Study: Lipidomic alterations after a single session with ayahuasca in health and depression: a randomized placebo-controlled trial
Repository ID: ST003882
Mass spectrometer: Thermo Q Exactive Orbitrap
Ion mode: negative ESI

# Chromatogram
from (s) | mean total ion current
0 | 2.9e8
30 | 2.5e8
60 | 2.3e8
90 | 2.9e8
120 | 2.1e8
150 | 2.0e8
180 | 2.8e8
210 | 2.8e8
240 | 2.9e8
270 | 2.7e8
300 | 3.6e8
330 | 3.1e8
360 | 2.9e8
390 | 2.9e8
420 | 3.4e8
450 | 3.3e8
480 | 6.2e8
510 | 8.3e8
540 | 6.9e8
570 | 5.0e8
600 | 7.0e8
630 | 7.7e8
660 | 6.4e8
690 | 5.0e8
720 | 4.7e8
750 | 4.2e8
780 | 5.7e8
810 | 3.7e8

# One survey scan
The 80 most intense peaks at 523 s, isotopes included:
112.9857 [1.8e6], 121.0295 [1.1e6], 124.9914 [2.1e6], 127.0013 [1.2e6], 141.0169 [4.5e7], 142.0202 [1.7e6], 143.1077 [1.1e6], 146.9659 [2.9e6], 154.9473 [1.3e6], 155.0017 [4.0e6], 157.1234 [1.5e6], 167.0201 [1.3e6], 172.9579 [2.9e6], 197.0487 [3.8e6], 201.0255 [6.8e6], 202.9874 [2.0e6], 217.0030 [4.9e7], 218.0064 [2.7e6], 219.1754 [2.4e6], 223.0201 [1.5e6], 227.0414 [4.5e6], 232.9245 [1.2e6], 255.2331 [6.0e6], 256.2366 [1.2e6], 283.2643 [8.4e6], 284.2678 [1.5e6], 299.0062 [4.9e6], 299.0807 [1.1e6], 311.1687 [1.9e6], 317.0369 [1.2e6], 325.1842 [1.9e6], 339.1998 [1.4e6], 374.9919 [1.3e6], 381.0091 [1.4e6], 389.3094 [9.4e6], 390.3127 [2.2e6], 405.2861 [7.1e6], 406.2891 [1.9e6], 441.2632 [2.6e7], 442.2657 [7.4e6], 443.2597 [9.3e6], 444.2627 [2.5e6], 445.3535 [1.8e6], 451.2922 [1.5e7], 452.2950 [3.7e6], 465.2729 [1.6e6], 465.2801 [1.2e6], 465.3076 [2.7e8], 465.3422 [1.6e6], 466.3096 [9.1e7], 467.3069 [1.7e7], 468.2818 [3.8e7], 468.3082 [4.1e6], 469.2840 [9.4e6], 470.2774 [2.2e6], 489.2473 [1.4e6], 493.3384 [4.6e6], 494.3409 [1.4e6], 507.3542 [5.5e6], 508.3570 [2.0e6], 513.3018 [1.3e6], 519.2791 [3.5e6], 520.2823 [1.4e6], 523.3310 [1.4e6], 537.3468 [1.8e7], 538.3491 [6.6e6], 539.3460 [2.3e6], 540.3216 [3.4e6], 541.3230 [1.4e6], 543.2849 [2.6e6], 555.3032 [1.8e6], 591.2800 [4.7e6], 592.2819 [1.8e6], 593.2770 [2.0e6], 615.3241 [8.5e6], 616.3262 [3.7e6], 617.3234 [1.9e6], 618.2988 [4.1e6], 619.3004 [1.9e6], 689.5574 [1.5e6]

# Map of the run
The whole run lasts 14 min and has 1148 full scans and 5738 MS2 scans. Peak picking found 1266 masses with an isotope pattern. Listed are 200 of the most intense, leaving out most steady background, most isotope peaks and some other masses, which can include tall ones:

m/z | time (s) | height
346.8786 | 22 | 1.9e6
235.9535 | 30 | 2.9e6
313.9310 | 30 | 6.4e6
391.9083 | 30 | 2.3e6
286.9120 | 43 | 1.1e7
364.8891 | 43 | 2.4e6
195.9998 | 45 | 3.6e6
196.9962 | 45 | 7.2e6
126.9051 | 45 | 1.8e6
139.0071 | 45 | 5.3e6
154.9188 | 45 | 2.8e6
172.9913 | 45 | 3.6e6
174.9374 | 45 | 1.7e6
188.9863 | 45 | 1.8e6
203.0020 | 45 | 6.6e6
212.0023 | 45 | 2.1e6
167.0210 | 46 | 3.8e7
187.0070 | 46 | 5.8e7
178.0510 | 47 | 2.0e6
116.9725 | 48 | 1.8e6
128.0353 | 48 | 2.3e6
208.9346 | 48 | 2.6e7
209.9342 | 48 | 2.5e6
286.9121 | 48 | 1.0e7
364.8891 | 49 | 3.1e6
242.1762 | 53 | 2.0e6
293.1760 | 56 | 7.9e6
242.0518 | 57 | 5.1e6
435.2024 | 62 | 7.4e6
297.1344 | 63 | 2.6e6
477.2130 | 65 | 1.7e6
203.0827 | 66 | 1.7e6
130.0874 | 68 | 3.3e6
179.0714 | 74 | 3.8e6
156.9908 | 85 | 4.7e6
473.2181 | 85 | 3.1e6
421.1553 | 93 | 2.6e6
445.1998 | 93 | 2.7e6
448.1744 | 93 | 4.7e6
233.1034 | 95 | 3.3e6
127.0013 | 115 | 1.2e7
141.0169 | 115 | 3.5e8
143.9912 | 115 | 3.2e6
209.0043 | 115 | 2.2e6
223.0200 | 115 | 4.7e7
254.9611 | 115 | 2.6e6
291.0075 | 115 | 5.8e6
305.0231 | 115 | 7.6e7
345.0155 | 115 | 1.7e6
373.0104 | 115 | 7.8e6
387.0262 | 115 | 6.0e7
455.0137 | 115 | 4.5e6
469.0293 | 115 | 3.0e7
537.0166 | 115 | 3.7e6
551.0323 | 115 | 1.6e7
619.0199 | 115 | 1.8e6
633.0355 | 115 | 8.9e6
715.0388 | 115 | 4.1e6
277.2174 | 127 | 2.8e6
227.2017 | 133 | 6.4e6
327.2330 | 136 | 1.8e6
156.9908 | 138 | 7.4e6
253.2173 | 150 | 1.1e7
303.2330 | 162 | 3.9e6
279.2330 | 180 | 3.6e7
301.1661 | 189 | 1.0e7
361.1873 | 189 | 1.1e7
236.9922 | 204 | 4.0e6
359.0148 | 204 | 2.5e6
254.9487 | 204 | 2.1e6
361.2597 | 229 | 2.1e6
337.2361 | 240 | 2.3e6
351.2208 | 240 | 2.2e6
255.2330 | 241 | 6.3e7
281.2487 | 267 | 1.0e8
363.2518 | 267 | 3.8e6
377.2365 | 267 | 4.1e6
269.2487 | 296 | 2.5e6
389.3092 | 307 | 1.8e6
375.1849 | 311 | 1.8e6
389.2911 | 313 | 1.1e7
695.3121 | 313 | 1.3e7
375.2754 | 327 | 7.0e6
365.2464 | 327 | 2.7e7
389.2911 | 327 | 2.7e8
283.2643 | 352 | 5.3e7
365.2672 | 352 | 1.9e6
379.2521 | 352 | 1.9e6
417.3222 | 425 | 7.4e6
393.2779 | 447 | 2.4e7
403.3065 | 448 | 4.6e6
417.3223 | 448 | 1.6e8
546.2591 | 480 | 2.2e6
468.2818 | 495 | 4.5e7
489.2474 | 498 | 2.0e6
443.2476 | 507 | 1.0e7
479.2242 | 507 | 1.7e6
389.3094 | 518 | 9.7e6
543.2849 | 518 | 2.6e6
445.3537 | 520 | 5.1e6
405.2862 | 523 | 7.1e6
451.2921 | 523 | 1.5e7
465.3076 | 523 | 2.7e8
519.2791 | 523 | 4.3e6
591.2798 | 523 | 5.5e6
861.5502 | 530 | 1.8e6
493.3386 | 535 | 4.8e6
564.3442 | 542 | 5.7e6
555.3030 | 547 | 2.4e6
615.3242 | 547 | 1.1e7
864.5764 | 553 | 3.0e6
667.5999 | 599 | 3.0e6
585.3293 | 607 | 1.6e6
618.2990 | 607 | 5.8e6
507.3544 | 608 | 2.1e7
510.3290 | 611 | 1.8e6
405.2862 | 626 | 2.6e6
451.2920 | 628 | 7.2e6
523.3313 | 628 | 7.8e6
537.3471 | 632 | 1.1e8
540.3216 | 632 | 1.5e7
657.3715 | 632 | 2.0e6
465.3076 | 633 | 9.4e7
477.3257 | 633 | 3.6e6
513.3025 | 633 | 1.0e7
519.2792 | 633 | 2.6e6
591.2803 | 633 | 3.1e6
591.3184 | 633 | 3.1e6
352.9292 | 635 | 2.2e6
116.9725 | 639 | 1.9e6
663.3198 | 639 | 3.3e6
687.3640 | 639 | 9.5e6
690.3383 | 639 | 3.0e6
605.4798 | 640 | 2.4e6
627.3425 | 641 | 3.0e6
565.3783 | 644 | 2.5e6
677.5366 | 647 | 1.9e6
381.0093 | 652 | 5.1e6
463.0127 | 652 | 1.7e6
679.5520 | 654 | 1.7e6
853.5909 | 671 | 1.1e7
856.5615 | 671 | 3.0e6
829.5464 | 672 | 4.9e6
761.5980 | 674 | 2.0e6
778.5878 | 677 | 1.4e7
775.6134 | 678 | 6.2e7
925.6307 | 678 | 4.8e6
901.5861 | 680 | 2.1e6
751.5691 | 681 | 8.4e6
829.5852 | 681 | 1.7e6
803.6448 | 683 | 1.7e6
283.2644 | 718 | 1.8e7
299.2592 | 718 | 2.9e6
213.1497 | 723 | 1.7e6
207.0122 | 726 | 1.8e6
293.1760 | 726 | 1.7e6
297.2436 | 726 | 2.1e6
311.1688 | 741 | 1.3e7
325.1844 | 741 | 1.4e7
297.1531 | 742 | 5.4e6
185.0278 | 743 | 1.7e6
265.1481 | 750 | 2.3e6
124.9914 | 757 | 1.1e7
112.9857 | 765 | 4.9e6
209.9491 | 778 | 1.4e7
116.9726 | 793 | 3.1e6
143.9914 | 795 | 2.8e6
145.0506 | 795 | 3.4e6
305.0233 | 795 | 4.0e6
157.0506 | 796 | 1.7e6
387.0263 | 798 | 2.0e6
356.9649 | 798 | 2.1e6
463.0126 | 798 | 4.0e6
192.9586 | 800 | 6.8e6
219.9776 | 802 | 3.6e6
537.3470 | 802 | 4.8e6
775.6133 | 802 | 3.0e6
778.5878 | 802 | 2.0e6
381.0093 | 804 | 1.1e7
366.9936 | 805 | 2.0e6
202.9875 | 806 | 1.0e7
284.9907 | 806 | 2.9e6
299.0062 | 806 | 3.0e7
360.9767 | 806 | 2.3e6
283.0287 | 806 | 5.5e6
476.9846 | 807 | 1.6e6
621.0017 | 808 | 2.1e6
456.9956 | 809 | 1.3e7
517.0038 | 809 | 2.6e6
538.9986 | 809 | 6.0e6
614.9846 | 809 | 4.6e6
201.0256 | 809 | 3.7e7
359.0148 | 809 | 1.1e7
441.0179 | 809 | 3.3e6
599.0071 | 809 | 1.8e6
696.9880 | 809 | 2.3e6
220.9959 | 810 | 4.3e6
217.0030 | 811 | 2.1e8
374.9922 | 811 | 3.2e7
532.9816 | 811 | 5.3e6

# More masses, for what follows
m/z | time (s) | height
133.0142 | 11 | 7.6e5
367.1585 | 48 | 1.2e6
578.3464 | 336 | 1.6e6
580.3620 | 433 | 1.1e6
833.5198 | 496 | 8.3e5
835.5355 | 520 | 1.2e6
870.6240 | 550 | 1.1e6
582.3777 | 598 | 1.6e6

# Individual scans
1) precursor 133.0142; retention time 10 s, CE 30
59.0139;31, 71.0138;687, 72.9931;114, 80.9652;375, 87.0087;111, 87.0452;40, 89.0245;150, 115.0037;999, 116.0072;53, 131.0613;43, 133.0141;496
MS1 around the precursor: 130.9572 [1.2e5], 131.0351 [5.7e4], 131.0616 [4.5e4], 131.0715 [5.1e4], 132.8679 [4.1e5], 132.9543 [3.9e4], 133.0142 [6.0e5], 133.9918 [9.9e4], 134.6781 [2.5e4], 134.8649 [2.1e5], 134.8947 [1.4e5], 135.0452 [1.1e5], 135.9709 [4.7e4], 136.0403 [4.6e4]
Level 2: Malic acid | C4H6O5 | [M-H]- | O=C(O)CC(O)C(=O)O.
Annotated peaks:
- 71.0138 C3H3O2- (CH2O3 lost)
- 72.9931 C2HO3- (C2H4O2 lost)
- 87.0087 C3H3O3- (CH2O2 lost)
- 89.0245 C3H5O3- (CO2 lost)
- 115.0037 C4H3O4- (H2O lost)
- 133.0141 precursor

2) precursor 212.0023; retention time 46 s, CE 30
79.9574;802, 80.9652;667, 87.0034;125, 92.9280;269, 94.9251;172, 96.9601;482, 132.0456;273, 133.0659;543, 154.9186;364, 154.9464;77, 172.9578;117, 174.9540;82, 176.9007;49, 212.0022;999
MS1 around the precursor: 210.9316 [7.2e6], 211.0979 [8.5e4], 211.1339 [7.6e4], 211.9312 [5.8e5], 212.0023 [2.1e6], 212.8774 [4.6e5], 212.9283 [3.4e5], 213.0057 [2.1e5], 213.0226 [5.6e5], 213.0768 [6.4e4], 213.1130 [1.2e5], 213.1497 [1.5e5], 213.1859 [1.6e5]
Likely Indoxyl sulfate, O=S(=O)(O)Oc1c[nH]c2ccccc12 (C8H7NO4S, [M-H]-). Likely class: Organic sulfuric acids and derivatives.
Annotated peaks:
- 80.9652 HO3S-
- 96.9601 HO4S- hydrogen sulfate
- 132.0456 C8H6NO- (piece *Oc1c[nH]c2ccccc12)
- 212.0022 precursor
Possible structures for C8H7NO4S [M-H]- (probability):
- Indoxyl sulfate, O=S(=O)(O)Oc1c[nH]c2ccccc12 0.81
- none of these 0.19

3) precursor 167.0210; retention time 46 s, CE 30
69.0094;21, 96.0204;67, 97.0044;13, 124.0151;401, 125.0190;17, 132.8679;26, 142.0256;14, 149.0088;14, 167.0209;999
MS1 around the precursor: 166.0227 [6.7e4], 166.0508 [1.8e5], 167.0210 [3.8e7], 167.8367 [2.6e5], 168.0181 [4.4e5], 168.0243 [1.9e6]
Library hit: Uric acid; C5H4N4O3; [M-H]-; O=c1[nH]c(=O)c2[nH]c(=O)[nH]c2[nH]1.
Annotated peaks:
- 69.0094 C2HN2O- (C3H2N2O2 lost)
- 96.0204 C3H2N3O- (C2HNO2 lost)
- 97.0044 C3HN2O2- (C2H2N2O lost)
- 124.0151 C4H2N3O2- (HNCO lost)
- 167.0209 precursor

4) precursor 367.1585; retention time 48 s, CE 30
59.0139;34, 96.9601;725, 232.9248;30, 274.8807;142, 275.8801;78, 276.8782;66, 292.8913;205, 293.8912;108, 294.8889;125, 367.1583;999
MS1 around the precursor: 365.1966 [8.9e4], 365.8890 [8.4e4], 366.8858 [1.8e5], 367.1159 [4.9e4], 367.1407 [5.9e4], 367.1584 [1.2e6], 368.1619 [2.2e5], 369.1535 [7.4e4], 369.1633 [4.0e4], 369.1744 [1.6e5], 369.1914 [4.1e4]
Likely dehydroepiandrosterone sulfate, CC12CCC3C(CC=C4CC(OS(=O)(=O)O)CCC43C)C1CCC2=O (C19H28O5S, [M-H]-).
Annotated peaks:
- 59.0139 C2H3O2-
- 96.9601 HO4S- hydrogen sulfate
- 367.1583 precursor
Possible structures for C19H28O5S [M-H]- (probability):
- dehydroepiandrosterone sulfate, CC12CCC3C(CC=C4CC(OS(=O)(=O)O)CCC43C)C1CCC2=O 0.70
- CC1CC2C(CC=C3CC(OS(=O)(=O)O)CCC32C)C2CCC(=O)C12 0.07
- none of these 0.23

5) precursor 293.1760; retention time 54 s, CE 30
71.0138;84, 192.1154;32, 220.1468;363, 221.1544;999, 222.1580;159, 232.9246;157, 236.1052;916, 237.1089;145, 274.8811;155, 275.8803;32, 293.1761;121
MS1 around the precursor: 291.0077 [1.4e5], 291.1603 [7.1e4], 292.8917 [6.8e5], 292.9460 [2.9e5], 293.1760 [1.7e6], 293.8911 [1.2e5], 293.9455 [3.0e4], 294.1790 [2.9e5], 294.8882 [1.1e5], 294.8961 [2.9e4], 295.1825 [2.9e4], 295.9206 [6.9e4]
Tentatively CC(C)(C)C1=CC(O)(CCC(=O)O)C=C(C(C)(C)C)C1=O or a related isomer (C17H26O4, [M-H]-).
Annotated peaks:
- 71.0138 C3H3O2-
- 220.1468 C14H20O2-•
- 221.1544 C14H21O2- (C3H4O2 lost)
- 236.1052 C13H16O4-•
- 293.1761 precursor
Possible structures for C17H26O4 [M-H]- (probability):
- CC(C)(C)C1=CC(O)(CCC(=O)O)C=C(C(C)(C)C)C1=O 0.48
- 2-(3,5-ditert-butyl-4-hydroxyphenoxy)propanoic acid, CC(Oc1cc(C(C)(C)C)c(O)c(C(C)(C)C)c1)C(=O)O 0.10
- none of these 0.42

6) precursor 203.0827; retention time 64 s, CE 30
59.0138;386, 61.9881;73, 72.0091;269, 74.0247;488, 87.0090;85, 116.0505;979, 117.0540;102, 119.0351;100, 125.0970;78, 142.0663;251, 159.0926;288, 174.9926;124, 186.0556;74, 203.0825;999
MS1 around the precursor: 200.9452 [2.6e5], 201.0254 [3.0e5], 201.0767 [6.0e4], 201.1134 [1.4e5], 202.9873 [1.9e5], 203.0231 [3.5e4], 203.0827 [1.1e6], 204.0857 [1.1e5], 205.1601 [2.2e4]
Tentative: Tryptophan (C11H12N2O2, [M-H]-), NC(Cc1c[nH]c2ccccc12)C(=O)O, or a close isomer.
Annotated peaks:
- 72.0091 C2H2NO2-
- 74.0247 C2H4NO2-
- 116.0505 C8H6N- (C3H5NO2 lost)
- 142.0663 C10H8N- (CH3NO2 lost)
- 159.0926 C10H11N2- (CO2 lost)
- 186.0556 C11H8NO2- (NH3 lost)
- 203.0825 precursor

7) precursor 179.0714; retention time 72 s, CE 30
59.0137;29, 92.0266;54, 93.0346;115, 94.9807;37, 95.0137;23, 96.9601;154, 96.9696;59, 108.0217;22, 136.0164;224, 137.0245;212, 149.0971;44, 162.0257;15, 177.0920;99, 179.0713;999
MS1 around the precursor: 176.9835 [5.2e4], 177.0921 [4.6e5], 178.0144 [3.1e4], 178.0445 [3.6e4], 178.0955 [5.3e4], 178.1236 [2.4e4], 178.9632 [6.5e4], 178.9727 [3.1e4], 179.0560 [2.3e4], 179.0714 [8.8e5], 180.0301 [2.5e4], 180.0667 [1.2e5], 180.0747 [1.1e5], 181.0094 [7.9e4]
Tentatively Propylparaben, CCCOC(=O)c1ccc(O)cc1 or a related isomer (C10H12O3, [M-H]-).
Annotated peaks:
- 59.0137 C2H3O2-
- 92.0266 C6H4O-•
- 93.0346 C6H5O- (C4H6O2 lost)
- 95.0137 C5H3O2- (C5H8O lost)
- 136.0164 C7H4O3-•
- 137.0245 C7H5O3- (C3H6 lost)
- 179.0713 precursor
Possible structures for C10H12O3 [M-H]- (probability):
- Propylparaben, CCCOC(=O)c1ccc(O)cc1 0.46
- Propyl 2-furanacrylate, CCCOC(=O)C=Cc1ccco1 0.29
- Isopropylparaben, CC(C)OC(=O)c1ccc(O)cc1 0.16
- none of these 0.09

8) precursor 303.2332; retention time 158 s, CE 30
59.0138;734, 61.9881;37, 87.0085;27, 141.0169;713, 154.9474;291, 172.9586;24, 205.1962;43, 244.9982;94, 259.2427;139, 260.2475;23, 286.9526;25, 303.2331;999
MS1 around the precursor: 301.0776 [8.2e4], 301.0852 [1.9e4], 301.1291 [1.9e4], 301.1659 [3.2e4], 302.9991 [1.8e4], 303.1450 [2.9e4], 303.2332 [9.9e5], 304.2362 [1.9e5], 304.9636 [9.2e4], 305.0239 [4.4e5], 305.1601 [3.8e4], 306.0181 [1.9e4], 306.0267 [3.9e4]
Probably FA 20:4, C20H32O2, as [M-H]-.

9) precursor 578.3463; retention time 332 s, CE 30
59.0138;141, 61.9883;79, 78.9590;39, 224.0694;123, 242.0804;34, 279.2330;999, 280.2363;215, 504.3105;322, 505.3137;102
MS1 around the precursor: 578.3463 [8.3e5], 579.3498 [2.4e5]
Probably LPC 18:2, C26H50NO7P, as [M+CH3COO]-.
Annotated peaks:
- 59.0138 C2H3O2-
- 224.0694 C7H15NO5P-
- 279.2330 C18H31O2-
- 504.3105 C25H47NO7P- (C3H6O2 lost)

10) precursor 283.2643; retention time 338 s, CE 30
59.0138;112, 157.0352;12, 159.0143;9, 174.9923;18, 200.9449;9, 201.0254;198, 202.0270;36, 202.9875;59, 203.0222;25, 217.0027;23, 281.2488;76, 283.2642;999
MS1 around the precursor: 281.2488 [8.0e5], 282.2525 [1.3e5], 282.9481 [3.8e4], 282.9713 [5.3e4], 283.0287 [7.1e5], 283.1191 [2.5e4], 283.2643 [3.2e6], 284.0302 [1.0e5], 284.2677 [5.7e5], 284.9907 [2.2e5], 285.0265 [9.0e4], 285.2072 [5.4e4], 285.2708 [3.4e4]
Likely formula C18H36O2 ([M-H]-, ion C18H35O2-).

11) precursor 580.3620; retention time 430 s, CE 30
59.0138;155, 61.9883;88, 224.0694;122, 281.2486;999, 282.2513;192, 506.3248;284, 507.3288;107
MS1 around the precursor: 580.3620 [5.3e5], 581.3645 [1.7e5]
Tentatively the lipid LPC 18:1 (C26H52NO7P, [M+CH3COO]-).
Annotated peaks:
- 59.0138 C2H3O2-
- 224.0694 C7H15NO5P-
- 281.2486 C18H33O2-
- 506.3248 C25H49NO7P- (C3H6O2 lost)

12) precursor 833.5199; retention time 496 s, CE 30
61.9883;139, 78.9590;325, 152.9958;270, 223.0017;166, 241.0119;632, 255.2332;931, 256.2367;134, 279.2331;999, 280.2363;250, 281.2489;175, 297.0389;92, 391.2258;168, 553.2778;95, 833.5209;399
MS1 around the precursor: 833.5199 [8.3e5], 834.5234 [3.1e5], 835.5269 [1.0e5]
Lipid: PI 16:0_18:2 (C43H79O13P, [M-H]-).
Annotated peaks:
- 78.9590 O3P-
- 152.9958 C3H6O5P-
- 223.0017 C6H8O7P-
- 241.0119 C6H10O8P-
- 255.2332 C16H31O2-
- 279.2331 C18H31O2-
- 281.2489 C18H33O2-
- 297.0389 C9H14O9P-
- 391.2258 C19H36O6P-
- 553.2778 C25H46O11P-
- 833.5209 precursor

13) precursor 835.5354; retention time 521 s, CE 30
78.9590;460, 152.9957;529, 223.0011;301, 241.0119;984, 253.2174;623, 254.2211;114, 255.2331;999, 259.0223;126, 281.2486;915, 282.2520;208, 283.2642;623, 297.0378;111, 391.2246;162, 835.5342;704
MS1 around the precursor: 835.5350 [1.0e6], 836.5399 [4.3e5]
phosphatidylinositol; PI 34:1; C43H81O13P; [M-H]-. Sum composition; the individual chains are not resolved.
Annotated peaks:
- 78.9590 O3P-
- 152.9957 C3H6O5P-
- 223.0011 C6H8O7P-
- 241.0119 C6H10O8P-
- 253.2174 C16H29O2-
- 255.2331 C16H31O2-
- 259.0223 C6H12O9P-
- 281.2486 C18H33O2-
- 283.2642 C18H35O2-
- 297.0378 C9H14O9P-
- 391.2246 C19H36O6P-
- 835.5342 precursor

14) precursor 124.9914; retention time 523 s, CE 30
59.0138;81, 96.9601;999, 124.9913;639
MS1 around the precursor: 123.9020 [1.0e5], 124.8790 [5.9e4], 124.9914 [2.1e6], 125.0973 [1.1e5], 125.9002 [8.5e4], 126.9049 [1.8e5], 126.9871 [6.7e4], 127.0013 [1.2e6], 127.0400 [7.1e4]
Likely Ethyl sulfate, CCOS(=O)(=O)O (C2H6O4S, [M-H]-). Likely class: Organic sulfuric acids and derivatives.
Annotated peaks:
- 59.0138 C2H3O2- (H2O2S lost)
- 96.9601 HO4S- hydrogen sulfate
- 124.9913 precursor
Possible structures for C2H6O4S [M-H]- (probability):
- Ethyl sulfate, CCOS(=O)(=O)O 0.88
- none of these 0.12

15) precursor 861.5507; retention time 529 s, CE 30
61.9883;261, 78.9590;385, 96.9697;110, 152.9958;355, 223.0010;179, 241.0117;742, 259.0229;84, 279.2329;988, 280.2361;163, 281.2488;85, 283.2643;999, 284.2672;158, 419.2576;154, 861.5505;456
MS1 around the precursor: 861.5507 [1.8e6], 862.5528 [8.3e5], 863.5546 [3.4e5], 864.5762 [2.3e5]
[M-H]- of PI 18:0_18:2, C45H83O13P (rule-based lipid annotation). Chain lengths come from the fragments; sn-positions and double-bond positions are open.
Annotated peaks:
- 78.9590 O3P-
- 96.9697 H2O4P-
- 152.9958 C3H6O5P-
- 223.0010 C6H8O7P-
- 241.0117 C6H10O8P-
- 259.0229 C6H12O9P-
- 279.2329 C18H31O2-
- 281.2488 C18H33O2-
- 283.2643 C18H35O2-
- 419.2576 C21H40O6P-
- 861.5505 precursor

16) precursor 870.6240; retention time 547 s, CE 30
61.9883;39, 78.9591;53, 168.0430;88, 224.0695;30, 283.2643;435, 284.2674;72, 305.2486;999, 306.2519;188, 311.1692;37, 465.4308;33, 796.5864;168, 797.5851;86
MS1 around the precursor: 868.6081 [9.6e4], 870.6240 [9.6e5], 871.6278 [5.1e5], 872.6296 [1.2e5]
Fragments are those of a phosphatidylcholine. Mass fits PC 18:0_20:3, C46H86NO8P, as [M+CH3COO]-. Chain lengths come from the fragments; sn-positions and double-bond positions are open.
Annotated peaks:
- 78.9591 O3P-
- 168.0430 C4H11NO4P-
- 283.2643 C18H35O2-
- 305.2486 C20H33O2-
- 796.5864 C45H83NO8P- (C3H6O2 lost)

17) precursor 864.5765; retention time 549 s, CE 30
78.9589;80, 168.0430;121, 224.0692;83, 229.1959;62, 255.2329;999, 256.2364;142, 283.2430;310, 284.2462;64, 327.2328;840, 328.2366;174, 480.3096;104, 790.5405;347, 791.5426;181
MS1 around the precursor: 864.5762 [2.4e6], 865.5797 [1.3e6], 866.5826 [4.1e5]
Level 3: PC 16:0_22:6 | C46H80NO8P | [M+CH3COO]-. Double-bond positions are not determined.
Annotated peaks:
- 78.9589 O3P-
- 168.0430 C4H11NO4P-
- 224.0692 C7H15NO5P-
- 229.1959 C17H25-
- 255.2329 C16H31O2-
- 283.2430 C21H31-
- 327.2328 C22H31O2-
- 480.3096 C23H47NO7P-
- 790.5405 C45H77NO8P- (C3H6O2 lost)

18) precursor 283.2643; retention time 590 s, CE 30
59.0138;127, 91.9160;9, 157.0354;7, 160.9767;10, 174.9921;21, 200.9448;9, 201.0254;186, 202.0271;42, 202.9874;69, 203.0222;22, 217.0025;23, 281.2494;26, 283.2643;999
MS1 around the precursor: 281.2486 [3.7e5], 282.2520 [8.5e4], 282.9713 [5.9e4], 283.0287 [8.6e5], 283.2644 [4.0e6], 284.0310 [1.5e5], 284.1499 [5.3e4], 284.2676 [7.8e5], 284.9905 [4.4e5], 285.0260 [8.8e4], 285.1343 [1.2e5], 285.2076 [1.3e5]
Likely formula C18H36O2 ([M-H]-, ion C18H35O2-).

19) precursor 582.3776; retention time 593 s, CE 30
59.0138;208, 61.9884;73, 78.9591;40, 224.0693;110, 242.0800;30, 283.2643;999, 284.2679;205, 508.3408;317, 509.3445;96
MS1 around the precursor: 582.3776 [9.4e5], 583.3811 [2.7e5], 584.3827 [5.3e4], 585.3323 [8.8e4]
[M+CH3COO]- of LPC 18:0, C26H54NO7P; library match, given at the level the spectrum supports. (lysophosphatidylcholine).
Annotated peaks:
- 78.9591 O3P-
- 224.0693 C7H15NO5P-
- 242.0800 C7H17NO6P-
- 283.2643 C18H35O2-
- 508.3408 C25H51NO7P- (C3H6O2 lost)

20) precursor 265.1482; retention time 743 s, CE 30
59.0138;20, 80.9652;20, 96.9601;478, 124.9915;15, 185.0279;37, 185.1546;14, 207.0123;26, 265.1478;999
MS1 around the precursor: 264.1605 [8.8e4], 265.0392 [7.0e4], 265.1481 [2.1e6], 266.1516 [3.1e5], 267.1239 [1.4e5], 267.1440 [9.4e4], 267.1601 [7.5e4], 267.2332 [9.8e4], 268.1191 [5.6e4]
Tentatively Dodecyl sulfate, CCCCCCCCCCCCOS(=O)(=O)O or a related isomer (C12H26O4S, [M-H]-). Likely class: Organic sulfuric acids and derivatives.
Annotated peaks:
- 59.0138 C2H3O2-
- 80.9652 HO3S-
- 96.9601 HO4S-
- 265.1478 precursor

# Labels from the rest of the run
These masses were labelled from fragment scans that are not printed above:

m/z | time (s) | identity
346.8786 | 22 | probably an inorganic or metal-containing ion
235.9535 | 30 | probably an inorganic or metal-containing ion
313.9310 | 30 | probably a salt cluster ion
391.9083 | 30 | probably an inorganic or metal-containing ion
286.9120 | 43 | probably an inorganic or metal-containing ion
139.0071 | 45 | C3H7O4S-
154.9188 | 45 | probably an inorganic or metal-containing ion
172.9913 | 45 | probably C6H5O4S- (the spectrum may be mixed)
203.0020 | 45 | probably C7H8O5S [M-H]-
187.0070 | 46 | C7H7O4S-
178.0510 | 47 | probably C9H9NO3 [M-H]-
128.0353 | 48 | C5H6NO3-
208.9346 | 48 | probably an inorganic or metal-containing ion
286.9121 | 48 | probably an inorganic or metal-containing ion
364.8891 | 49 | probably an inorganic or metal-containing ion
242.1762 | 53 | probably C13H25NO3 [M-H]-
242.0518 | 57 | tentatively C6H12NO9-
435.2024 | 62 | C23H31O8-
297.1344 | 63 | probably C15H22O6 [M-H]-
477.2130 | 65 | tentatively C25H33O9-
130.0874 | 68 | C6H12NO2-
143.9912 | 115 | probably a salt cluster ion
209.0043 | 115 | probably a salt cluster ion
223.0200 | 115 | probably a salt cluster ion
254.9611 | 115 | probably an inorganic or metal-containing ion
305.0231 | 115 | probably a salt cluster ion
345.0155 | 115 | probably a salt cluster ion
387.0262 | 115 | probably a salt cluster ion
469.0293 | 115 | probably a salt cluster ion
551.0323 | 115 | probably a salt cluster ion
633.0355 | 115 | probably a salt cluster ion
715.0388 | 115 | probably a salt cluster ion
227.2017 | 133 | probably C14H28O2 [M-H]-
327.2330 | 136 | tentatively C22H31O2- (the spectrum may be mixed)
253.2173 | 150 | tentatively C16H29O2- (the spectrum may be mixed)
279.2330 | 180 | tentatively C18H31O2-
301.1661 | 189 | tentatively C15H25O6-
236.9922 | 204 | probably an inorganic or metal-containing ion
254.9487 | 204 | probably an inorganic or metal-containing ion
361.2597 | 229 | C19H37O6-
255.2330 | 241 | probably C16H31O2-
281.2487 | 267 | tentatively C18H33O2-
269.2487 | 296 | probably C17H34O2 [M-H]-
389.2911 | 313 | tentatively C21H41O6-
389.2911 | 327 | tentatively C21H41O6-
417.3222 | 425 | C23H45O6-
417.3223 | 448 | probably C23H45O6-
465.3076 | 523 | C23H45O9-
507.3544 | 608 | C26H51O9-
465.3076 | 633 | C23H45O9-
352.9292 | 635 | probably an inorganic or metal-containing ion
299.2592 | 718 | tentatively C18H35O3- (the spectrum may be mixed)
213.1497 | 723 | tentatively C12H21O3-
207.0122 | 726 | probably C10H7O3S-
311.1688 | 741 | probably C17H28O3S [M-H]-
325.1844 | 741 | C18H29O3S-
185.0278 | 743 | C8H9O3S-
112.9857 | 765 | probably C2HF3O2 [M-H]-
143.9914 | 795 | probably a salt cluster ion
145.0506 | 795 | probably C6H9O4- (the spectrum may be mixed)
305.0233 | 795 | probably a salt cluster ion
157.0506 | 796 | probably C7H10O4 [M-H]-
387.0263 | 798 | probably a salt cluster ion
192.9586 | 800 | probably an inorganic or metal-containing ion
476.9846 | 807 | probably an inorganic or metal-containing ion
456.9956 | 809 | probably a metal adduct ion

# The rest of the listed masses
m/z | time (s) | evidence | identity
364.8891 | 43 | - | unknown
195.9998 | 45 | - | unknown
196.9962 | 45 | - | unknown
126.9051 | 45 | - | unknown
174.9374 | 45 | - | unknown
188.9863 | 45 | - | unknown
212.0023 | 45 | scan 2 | likely Indoxyl sulfate, C8H7NO4S [M-H]-
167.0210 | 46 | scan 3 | putatively Uric acid, C5H4N4O3 [M-H]-
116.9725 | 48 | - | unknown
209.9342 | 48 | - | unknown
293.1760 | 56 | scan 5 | tentatively CC(C)(C)C1=CC(O)(CCC(=O)O)C=C(C(C)(C)C)C1=O or an isomer, C17H26O4 [M-H]-, usually a lab contaminant
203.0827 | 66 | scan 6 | tentatively Tryptophan or an isomer, C11H12N2O2 [M-H]-
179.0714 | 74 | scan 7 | tentatively Propylparaben or an isomer, C10H12O3 [M-H]-
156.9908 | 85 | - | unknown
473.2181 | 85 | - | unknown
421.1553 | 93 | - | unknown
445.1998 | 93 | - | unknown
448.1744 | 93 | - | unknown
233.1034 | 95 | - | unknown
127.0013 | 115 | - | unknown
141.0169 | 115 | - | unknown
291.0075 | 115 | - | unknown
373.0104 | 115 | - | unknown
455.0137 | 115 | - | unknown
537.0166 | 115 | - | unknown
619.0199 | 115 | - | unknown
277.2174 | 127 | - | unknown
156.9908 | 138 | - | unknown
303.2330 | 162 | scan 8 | likely FA 20:4, C20H32O2 [M-H]-
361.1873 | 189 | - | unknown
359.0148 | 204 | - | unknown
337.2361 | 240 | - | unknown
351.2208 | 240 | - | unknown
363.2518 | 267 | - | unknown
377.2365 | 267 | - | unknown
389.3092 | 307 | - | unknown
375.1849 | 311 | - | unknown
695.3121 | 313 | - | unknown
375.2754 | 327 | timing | probably [M+HCOO]- of the molecule that gives 389.2911 (tentatively C19H38O4)
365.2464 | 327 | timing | probably [M+Cl]- of the molecule that gives 389.2911 (tentatively C19H38O4)
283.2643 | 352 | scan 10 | probably C18H36O2 [M-H]-
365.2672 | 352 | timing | probably [M-H+CH3COONa]- of the molecule that gives 283.2643 (C18H36O2)
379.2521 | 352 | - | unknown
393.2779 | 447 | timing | probably [M+Cl]- of the molecule that gives 417.3223 (C21H42O4)
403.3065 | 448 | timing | probably [M+HCOO]- of the molecule that gives 417.3223 (C21H42O4)
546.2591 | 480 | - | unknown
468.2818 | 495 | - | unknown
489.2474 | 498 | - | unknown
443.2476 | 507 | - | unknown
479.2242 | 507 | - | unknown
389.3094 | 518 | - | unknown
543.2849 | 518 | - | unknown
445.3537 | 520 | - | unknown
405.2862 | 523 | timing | probably [M-H]- of the molecule that gives 465.3076 (C21H42O7)
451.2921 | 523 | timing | probably [M+HCOO]- of the molecule that gives 465.3076 (C21H42O7)
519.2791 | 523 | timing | probably [M+CF3COO]- of the molecule that gives 465.3076 (C21H42O7)
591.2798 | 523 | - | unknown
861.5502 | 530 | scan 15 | PI 18:0_18:2, C45H83O13P [M-H]-
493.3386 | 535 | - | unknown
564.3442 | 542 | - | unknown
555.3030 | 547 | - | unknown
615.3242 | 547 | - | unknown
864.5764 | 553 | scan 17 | PC 16:0_22:6, C46H80NO8P [M+CH3COO]-
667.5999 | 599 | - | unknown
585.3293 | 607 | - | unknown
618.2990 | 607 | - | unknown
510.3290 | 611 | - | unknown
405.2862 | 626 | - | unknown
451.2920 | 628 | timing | probably [M+HCOO]- of the molecule that gives 465.3076 (C21H42O7)
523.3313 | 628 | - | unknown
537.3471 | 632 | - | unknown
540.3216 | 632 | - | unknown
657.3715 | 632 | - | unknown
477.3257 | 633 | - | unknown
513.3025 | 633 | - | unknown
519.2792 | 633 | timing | probably [M+CF3COO]- of the molecule that gives 465.3076 (C21H42O7)
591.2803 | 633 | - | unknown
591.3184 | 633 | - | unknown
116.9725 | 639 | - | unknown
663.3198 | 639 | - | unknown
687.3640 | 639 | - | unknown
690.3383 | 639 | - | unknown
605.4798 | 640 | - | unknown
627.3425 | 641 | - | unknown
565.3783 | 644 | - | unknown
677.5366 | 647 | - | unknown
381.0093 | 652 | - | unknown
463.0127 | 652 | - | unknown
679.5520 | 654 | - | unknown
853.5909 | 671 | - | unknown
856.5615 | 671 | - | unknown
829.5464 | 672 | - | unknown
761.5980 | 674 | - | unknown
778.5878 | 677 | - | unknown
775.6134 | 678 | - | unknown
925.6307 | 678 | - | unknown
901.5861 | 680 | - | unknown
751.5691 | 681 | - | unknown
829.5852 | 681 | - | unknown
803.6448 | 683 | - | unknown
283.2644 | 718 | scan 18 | probably C18H36O2 [M-H]-
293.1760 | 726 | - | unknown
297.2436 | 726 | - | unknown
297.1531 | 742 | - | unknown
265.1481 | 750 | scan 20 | tentatively Dodecyl sulfate or an isomer, C12H26O4S [M-H]-, usually a lab contaminant
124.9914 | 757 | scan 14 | likely Ethyl sulfate, C2H6O4S [M-H]-
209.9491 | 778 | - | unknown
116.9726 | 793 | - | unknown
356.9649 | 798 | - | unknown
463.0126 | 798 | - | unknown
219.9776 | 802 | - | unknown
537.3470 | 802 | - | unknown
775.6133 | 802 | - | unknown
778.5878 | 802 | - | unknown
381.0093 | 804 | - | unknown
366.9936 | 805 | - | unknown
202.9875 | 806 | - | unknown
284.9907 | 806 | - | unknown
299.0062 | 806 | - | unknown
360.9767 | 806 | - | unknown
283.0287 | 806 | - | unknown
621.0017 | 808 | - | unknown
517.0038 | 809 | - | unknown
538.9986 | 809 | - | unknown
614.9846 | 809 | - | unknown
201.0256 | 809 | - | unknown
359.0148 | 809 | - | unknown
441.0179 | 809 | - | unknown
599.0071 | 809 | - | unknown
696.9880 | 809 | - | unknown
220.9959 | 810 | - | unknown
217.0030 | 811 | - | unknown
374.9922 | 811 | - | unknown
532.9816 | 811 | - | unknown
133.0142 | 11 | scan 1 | putatively Malic acid, C4H6O5 [M-H]-
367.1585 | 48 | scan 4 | likely dehydroepiandrosterone sulfate, C19H28O5S [M-H]-
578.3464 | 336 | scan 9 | likely LPC 18:2, C26H50NO7P [M+CH3COO]-
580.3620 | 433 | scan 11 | tentatively LPC 18:1, C26H52NO7P [M+CH3COO]-
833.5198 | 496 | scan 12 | PI 16:0_18:2, C43H79O13P [M-H]-
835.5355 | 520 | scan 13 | PI 34:1, C43H81O13P [M-H]-
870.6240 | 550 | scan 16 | PC 18:0_20:3, C46H86NO8P [M+CH3COO]-
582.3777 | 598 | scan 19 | putatively LPC 18:0, C26H54NO7P [M+CH3COO]-

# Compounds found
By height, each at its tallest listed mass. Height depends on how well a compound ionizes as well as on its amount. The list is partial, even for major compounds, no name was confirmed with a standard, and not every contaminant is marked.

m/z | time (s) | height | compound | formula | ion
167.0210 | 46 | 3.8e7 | putatively Uric acid | C5H4N4O3 | [M-H]-
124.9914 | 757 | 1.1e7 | likely Ethyl sulfate | C2H6O4S | [M-H]-
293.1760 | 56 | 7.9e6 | tentatively CC(C)(C)C1=CC(O)(CCC(=O)O)C=C(C(C)(C)C)C1=O or an isomer, usually a lab contaminant | C17H26O4 | [M-H]-
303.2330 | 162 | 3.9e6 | likely FA 20:4 | C20H32O2 | [M-H]-
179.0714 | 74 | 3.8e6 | tentatively Propylparaben or an isomer | C10H12O3 | [M-H]-
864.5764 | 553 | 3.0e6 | PC 16:0_22:6 | C46H80NO8P | [M+CH3COO]-
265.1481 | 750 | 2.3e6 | tentatively Dodecyl sulfate or an isomer, usually a lab contaminant | C12H26O4S | [M-H]-
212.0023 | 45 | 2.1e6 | likely Indoxyl sulfate | C8H7NO4S | [M-H]-
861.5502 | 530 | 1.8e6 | PI 18:0_18:2 | C45H83O13P | [M-H]-
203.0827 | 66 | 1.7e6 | tentatively Tryptophan or an isomer | C11H12N2O2 | [M-H]-
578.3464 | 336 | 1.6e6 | likely LPC 18:2 | C26H50NO7P | [M+CH3COO]-
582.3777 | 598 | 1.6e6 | putatively LPC 18:0 | C26H54NO7P | [M+CH3COO]-
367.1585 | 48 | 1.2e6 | likely dehydroepiandrosterone sulfate | C19H28O5S | [M-H]-
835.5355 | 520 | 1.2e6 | PI 34:1 | C43H81O13P | [M-H]-
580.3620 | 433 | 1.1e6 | tentatively LPC 18:1 | C26H52NO7P | [M+CH3COO]-
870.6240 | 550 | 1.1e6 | PC 18:0_20:3 | C46H86NO8P | [M+CH3COO]-
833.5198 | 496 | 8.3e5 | PI 16:0_18:2 | C43H79O13P | [M-H]-
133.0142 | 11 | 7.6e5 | putatively Malic acid | C4H6O5 | [M-H]-